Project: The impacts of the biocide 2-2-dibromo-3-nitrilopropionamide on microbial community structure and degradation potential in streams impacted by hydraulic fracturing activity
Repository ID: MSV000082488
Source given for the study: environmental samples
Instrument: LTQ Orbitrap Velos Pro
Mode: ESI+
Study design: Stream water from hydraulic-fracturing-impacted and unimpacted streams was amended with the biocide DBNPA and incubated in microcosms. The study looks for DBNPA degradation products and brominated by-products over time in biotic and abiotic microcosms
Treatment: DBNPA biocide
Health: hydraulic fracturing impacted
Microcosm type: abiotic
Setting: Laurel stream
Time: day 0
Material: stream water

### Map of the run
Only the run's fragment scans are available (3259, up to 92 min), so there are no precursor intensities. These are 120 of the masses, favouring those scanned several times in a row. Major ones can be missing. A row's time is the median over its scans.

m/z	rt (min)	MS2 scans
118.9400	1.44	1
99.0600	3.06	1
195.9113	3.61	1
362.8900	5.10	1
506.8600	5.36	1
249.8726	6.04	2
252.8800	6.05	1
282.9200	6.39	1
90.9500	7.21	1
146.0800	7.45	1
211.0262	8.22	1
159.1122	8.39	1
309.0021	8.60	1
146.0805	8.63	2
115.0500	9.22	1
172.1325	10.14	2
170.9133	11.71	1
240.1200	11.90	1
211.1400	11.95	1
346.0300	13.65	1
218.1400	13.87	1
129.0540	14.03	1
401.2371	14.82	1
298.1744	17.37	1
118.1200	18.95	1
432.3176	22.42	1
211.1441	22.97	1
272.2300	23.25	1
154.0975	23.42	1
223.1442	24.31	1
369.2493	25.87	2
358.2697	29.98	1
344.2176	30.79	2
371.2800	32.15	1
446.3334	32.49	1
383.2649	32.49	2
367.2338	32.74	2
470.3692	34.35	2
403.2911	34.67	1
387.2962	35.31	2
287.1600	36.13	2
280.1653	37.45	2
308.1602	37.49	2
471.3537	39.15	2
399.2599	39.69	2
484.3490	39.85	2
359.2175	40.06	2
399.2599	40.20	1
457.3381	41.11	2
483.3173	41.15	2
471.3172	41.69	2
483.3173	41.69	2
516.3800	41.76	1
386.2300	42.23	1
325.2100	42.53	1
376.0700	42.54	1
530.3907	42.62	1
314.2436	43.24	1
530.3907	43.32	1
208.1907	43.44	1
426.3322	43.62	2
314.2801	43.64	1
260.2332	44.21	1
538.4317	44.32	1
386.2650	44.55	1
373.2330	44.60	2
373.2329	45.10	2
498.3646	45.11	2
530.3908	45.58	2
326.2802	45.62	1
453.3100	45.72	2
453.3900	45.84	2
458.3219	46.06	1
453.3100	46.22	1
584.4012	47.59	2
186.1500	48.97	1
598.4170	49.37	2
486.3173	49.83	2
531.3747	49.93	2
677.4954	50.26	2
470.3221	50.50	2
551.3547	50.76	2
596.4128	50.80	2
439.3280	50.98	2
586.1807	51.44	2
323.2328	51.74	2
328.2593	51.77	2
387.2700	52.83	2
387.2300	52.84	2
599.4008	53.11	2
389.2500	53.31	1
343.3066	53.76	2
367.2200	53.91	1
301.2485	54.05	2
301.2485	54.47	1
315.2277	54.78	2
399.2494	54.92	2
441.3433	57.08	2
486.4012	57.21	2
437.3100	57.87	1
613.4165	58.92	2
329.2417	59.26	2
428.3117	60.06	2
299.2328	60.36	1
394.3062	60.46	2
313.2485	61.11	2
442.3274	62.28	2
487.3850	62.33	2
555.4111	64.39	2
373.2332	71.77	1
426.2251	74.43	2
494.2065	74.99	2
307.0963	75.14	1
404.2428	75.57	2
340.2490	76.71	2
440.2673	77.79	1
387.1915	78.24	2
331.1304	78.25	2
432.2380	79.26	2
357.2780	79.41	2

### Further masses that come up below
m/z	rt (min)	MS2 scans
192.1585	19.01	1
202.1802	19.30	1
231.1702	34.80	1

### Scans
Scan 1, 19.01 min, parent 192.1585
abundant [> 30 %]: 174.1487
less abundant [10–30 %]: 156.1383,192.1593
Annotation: Losses from the precursor: H2O to 174.1487, 2 H2O to 156.1383. Fragment formulas: 174.1487 C9H20NO2+, 156.1383 C9H18NO+. [M+H]+ of C9H21NO3; a weak lead is Triisopropanolamine, CC(O)CN(CC(C)O)CC(C)O or something close to it. Class: Organonitrogen compounds.
Chance of each structure for C9H21NO3 [M+H]+:
  Triisopropanolamine, CC(O)CN(CC(C)O)CC(C)O: 26%
  other: 74%

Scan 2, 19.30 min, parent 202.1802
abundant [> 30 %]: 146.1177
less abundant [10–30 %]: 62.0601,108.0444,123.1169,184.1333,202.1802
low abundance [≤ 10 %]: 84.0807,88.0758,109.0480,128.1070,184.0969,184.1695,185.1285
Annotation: Losses from the precursor: C4H8 to 146.1177. [M+H]+ of C11H23NO2; a weak lead is 4-Hydroxy-1-(2-hydroxyethyl)-2,2,6,6-tetramethylpiperidine, CC1(C)CC(O)CC(C)(C)N1CCO or something close to it.
Chance of each structure for C11H23NO2 [M+H]+:
  4-Hydroxy-1-(2-hydroxyethyl)-2,2,6,6-tetramethylpiperidine, CC1(C)CC(O)CC(C)(C)N1CCO: 35%
  1-(1-hydroxyethyl)-2,2,6,6-tetramethylpiperidin-4-ol, CC(O)N1C(C)(C)CC(O)CC1(C)C: 6%
  1-(2-hydroxyethyl)-2,2,5,5-tetramethylpiperidin-4-ol, CC1(C)CN(CCO)C(C)(C)CC1O: 5%
  other: 54%

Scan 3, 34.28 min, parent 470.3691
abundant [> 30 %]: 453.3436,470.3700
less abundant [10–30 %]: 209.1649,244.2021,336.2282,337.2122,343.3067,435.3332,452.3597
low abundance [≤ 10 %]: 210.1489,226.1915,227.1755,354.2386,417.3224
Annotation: C24H48N5O4+; most likely C24H47N5O4 as [M+H]+. No structure assigned.

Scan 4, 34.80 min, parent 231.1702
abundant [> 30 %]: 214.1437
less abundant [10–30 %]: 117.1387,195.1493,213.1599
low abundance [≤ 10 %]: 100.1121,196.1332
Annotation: Losses from the precursor: NH3 to 214.1437, H2O to 213.1599, 2 H2O to 195.1493. Fragments: 214.1437 C11H20NO3+, 213.1599 C11H21N2O2+, 195.1493 C11H19N2O+, 117.1387 C6H17N2+, 100.1121 C6H14N+. [M+H]+ of C11H22N2O3, probably 5-(6-aminohexylamino)-5-oxopentanoic acid, NCCCCCCNC(=O)CCCC(=O)O. Class: Fatty Acyls.
Chance of each structure for C11H22N2O3 [M+H]+:
  5-(6-aminohexylamino)-5-oxopentanoic acid, NCCCCCCNC(=O)CCCC(=O)O: 71%
  other: 29%

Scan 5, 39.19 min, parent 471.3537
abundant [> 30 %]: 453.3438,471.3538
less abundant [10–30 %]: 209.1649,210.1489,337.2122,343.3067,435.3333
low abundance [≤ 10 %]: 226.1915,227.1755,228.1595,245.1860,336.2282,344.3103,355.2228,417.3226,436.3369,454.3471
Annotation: Losses from the precursor: H2O to 453.3438, 2 H2O to 435.3333. Fragment formulas: 453.3438 C24H45N4O4+, 435.3333 C24H43N4O3+, 209.1649 C12H21N2O+. [M+H]+ of C24H46N4O5, probably NCCCCCCNC(=O)CCCCC(=O)NCCCCCCNC(=O)CCCCC(=O)O. Class: Fatty Acyls.
Chance of each structure for C24H46N4O5 [M+H]+:
  NCCCCCCNC(=O)CCCCC(=O)NCCCCCCNC(=O)CCCCC(=O)O: 75%
  other: 25%

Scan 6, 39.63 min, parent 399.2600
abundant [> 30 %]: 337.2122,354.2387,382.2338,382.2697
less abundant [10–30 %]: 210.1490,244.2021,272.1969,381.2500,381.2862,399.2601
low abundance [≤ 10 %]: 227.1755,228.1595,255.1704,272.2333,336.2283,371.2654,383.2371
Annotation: C19H35N4O5+; most likely C19H34N4O5 as [M+H]+. No structure assigned. Class: Carboxylic acids and derivatives.

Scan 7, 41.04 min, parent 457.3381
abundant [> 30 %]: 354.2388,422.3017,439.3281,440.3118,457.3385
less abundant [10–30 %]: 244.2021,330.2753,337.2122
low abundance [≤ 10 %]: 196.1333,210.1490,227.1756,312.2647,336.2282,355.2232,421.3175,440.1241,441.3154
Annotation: Losses from the precursor: NH3 to 440.3118, H2O to 439.3281, H2O + NH3 to 422.3017. C23H45N4O5+; most likely C23H44N4O5 as [M+H]+. No structure assigned.

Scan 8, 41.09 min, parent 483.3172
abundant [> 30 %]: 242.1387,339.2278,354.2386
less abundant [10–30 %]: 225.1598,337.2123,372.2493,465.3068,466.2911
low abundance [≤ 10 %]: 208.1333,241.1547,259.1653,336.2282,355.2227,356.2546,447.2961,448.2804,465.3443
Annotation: Losses from the precursor: NH3 to 466.2911, H2O to 465.3068. C24H43N4O6+; most likely C24H42N4O6 as [M+H]+. No structure assigned. Class: Carboxylic acids and derivatives.

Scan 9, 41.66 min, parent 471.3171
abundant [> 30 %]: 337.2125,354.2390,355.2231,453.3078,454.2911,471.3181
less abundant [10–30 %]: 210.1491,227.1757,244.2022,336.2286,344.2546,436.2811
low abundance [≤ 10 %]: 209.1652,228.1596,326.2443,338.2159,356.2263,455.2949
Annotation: C23H43N4O6+; most likely C23H42N4O6 as [M+H]+. No structure assigned. Class: Carboxylic acids and derivatives.

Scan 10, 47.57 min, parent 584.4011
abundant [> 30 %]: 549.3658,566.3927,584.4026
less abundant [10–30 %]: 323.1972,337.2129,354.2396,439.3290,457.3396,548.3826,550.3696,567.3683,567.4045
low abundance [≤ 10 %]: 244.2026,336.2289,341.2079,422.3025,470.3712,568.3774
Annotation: Assigned ions: 566.3927 C29H52N5O6+, 549.3658 C29H49N4O6+, 548.3826 C29H50N5O5+, 354.2396 C18H32N3O4+, 337.2129 C18H29N2O4+, 323.1972 C17H27N2O4+. C29H54N5O7+; most likely C29H53N5O7 as [M+H]+. No structure assigned. Class: Fatty Acyls.

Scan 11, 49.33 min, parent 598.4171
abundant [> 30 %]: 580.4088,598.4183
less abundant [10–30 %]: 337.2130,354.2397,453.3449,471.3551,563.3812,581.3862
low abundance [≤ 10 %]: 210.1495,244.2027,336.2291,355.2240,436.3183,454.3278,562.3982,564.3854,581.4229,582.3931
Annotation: C30H56N5O7+; most likely C30H55N5O7 as [M+H]+. No structure assigned. Class: Fatty Acyls.

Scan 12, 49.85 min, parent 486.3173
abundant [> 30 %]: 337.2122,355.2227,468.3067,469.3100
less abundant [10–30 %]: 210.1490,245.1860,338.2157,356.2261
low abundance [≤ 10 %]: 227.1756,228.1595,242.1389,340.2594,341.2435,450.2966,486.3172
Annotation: C24H44N3O7+; most likely C24H43N3O7 as [M+H]+. No structure assigned.
Chance of each structure for C24H43N3O7 [M+H]+:
  O=C(O)CCCCCNC(=O)CCCCCNC(=O)CCCCCNC(=O)CCCCC(=O)O: 25%
  other: 75%

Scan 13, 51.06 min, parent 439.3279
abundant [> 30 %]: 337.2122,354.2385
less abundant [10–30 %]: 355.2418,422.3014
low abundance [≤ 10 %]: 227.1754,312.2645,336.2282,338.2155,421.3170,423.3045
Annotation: Fragments: 354.2385 C18H32N3O4+, 337.2122 C18H29N2O4+. C23H43N4O4+; most likely C23H42N4O4 as [M+H]+. No structure assigned.

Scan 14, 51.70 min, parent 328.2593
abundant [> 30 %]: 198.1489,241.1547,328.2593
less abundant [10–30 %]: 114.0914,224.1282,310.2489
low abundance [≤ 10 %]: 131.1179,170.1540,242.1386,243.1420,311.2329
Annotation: C17H34N3O3+; most likely C17H33N3O3 as [M+H]+. No structure assigned.

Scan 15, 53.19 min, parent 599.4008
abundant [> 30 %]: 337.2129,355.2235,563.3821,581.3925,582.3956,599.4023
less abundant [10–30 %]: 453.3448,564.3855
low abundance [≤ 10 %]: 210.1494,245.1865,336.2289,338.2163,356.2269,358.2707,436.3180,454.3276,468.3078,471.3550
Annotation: C30H55N4O8+; most likely C30H54N4O8 as [M+H]+. No structure assigned.
Chance of each structure for C30H54N4O8 [M+H]+:
  O=C(O)CCCCC(=O)NCCCCCCNC(=O)CCCCC(=O)NCCCCCCNC(=O)CCCCC(=O)O (in silico): 13%
  O=C(O)CCCCCNC(=O)CCCCCNC(=O)CCCCCNC(=O)CCCCCNC(=O)CCCCC(=O)O: 5%
  O=C(O)CCCCCNC(=O)CCCCCNC(=O)CCCCC(=O)NCCCCCC(=O)NCCCCCC(=O)O: 3%
  other: 79%

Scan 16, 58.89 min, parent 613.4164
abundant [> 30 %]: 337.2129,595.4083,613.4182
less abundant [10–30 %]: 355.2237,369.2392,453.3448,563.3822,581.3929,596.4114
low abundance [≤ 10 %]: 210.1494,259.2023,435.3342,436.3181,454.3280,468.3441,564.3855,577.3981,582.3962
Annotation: Assigned ions: 595.4083 C31H55N4O7+, 563.3822 C30H51N4O6+, 369.2392 C19H33N2O5+, 337.2129 C18H29N2O4+. C31H57N4O8+; most likely C31H56N4O8 as [M+H]+. No structure assigned.
Chance of each structure for C31H56N4O8 [M+H]+:
  COC(=O)CCCCC(=O)NCCCCCCNC(=O)CCCCC(=O)NCCCCCCNC(=O)CCCCC(=O)O (in silico): 16%
  other: 84%

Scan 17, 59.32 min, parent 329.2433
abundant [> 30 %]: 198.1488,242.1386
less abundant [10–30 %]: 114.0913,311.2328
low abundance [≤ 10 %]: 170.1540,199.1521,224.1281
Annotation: Assigned product ions: 242.1386 C12H20NO4+, 198.1488 C11H20NO2+, 114.0913 C6H12NO+. C17H33N2O4+; most likely C17H32N2O4 as [M+H]+. No structure assigned. Class: Fatty Acyls.
Chance of each structure for C17H32N2O4 [M+H]+:
  CCCCCNC(=O)CCCCC(=O)NCCCCCC(=O)O (in silico): 21%
  other: 79%

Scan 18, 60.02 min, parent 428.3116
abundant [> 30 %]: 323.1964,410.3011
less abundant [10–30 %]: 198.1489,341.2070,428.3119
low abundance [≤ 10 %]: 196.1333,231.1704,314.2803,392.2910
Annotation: Fragment formulas: 410.3011 C22H40N3O4+, 341.2070 C17H29N2O5+, 231.1704 C11H23N2O3+, 198.1489 C11H20NO2+. C22H42N3O5+; most likely C22H41N3O5 as [M+H]+. No structure assigned. Class: Fatty Acyls.

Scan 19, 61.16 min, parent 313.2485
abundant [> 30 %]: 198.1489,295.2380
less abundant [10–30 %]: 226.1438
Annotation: C17H33N2O3+; most likely C17H32N2O3 as [M+H]+. No structure assigned.

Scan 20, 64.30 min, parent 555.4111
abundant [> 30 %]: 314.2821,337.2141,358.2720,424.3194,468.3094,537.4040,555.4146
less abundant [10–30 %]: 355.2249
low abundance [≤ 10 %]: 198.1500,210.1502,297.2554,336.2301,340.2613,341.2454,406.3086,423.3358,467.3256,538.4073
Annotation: Assigned ions: 537.4040 C29H53N4O5+, 337.2141 C18H29N2O4+. C29H55N4O6+; most likely C29H54N4O6 as [M+H]+. No structure assigned.

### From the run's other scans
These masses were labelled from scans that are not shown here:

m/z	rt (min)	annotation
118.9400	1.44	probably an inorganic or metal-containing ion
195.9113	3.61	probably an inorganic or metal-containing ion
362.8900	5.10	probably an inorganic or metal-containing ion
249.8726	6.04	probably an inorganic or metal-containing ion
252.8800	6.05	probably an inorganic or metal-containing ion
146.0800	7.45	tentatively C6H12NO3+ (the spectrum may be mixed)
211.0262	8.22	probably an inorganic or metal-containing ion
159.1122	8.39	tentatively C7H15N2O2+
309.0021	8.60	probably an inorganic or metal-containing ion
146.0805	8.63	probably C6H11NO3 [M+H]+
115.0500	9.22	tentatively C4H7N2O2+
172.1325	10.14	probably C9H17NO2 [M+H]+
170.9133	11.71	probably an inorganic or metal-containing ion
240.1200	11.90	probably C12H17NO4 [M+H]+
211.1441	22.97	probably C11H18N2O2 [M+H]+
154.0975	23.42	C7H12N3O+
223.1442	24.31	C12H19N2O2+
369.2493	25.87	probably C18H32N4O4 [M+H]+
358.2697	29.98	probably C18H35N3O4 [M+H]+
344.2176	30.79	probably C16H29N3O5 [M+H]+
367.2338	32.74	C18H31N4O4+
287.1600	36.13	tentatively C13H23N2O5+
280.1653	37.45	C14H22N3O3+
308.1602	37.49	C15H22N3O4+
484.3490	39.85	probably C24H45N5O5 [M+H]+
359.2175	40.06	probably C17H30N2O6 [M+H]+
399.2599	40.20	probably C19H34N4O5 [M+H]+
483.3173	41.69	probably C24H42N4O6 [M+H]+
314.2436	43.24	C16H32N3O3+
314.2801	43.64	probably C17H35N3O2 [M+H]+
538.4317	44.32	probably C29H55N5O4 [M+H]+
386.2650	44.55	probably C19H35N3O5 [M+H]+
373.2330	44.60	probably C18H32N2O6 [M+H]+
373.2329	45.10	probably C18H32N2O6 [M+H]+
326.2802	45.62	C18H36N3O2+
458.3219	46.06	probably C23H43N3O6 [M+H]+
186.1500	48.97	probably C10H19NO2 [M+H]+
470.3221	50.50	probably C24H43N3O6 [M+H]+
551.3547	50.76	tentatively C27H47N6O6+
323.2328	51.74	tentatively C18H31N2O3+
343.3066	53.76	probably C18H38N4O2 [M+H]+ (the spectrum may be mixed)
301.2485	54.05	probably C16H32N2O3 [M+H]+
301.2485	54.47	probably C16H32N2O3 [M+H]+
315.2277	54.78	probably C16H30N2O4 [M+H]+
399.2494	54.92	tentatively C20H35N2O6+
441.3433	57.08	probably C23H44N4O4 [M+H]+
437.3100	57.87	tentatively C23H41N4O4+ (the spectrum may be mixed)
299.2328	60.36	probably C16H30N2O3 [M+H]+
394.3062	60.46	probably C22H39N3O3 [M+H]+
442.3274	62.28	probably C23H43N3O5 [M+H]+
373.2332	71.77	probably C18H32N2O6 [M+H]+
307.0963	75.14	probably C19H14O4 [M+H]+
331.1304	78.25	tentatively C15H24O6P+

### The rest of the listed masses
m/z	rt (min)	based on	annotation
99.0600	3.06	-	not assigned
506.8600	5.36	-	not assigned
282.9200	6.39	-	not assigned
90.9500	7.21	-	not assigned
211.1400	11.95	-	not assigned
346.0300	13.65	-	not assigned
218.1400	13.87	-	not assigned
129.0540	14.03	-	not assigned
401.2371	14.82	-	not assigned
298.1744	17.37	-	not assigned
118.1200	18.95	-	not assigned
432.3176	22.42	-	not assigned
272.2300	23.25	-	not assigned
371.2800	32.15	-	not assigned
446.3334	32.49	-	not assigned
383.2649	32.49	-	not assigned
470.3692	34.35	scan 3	probably C24H47N5O4 [M+H]+
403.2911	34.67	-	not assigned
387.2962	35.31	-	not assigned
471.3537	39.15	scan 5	likely NCCCCCCNC(=O)CCCCC(=O)NCCCCCCNC(=O)CCCCC(=O)O, C24H46N4O5 [M+H]+, usually a lab contaminant
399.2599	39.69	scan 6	probably C19H34N4O5 [M+H]+
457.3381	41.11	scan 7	probably C23H44N4O5 [M+H]+
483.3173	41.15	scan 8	probably C24H42N4O6 [M+H]+
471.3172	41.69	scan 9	probably C23H42N4O6 [M+H]+
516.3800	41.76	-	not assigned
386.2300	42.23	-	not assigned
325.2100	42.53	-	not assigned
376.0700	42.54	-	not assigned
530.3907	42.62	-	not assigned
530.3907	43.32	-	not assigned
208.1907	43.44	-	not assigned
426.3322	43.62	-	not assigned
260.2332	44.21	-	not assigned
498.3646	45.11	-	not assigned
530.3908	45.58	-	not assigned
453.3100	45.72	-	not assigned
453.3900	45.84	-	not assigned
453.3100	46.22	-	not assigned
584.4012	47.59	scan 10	probably C29H53N5O7 [M+H]+
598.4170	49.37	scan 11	probably C30H55N5O7 [M+H]+
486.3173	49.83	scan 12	probably C24H43N3O7 [M+H]+
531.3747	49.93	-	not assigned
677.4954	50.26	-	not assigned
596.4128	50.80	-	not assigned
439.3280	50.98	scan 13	probably C23H42N4O4 [M+H]+
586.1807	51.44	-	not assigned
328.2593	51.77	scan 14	probably C17H33N3O3 [M+H]+
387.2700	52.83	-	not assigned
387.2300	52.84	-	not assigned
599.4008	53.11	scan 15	probably C30H54N4O8 [M+H]+
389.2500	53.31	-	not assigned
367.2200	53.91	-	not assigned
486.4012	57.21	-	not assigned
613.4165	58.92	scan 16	probably C31H56N4O8 [M+H]+
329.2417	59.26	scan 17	probably C17H32N2O4 [M+H]+
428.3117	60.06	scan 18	probably C22H41N3O5 [M+H]+
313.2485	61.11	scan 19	probably C17H32N2O3 [M+H]+
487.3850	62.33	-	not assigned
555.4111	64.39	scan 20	probably C29H54N4O6 [M+H]+
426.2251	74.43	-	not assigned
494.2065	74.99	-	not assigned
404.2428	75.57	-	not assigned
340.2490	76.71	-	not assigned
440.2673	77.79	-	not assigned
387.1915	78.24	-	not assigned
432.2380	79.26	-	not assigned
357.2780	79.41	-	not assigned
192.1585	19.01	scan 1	tentatively Triisopropanolamine or an isomer, C9H21NO3 [M+H]+, usually a lab contaminant
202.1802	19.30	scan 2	tentatively 4-Hydroxy-1-(2-hydroxyethyl)-2,2,6,6-tetramethylpiperidine or an isomer, C11H23NO2 [M+H]+, usually a lab contaminant
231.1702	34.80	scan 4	likely 5-(6-aminohexylamino)-5-oxopentanoic acid, C11H22N2O3 [M+H]+

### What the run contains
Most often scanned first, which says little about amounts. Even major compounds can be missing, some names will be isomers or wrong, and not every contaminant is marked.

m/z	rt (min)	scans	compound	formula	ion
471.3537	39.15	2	likely NCCCCCCNC(=O)CCCCC(=O)NCCCCCCNC(=O)CCCCC(=O)O, usually a lab contaminant	C24H46N4O5	[M+H]+
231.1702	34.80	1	likely 5-(6-aminohexylamino)-5-oxopentanoic acid	C11H22N2O3	[M+H]+
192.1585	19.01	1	tentatively Triisopropanolamine or an isomer, usually a lab contaminant	C9H21NO3	[M+H]+
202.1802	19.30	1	tentatively 4-Hydroxy-1-(2-hydroxyethyl)-2,2,6,6-tetramethylpiperidine or an isomer, usually a lab contaminant	C11H23NO2	[M+H]+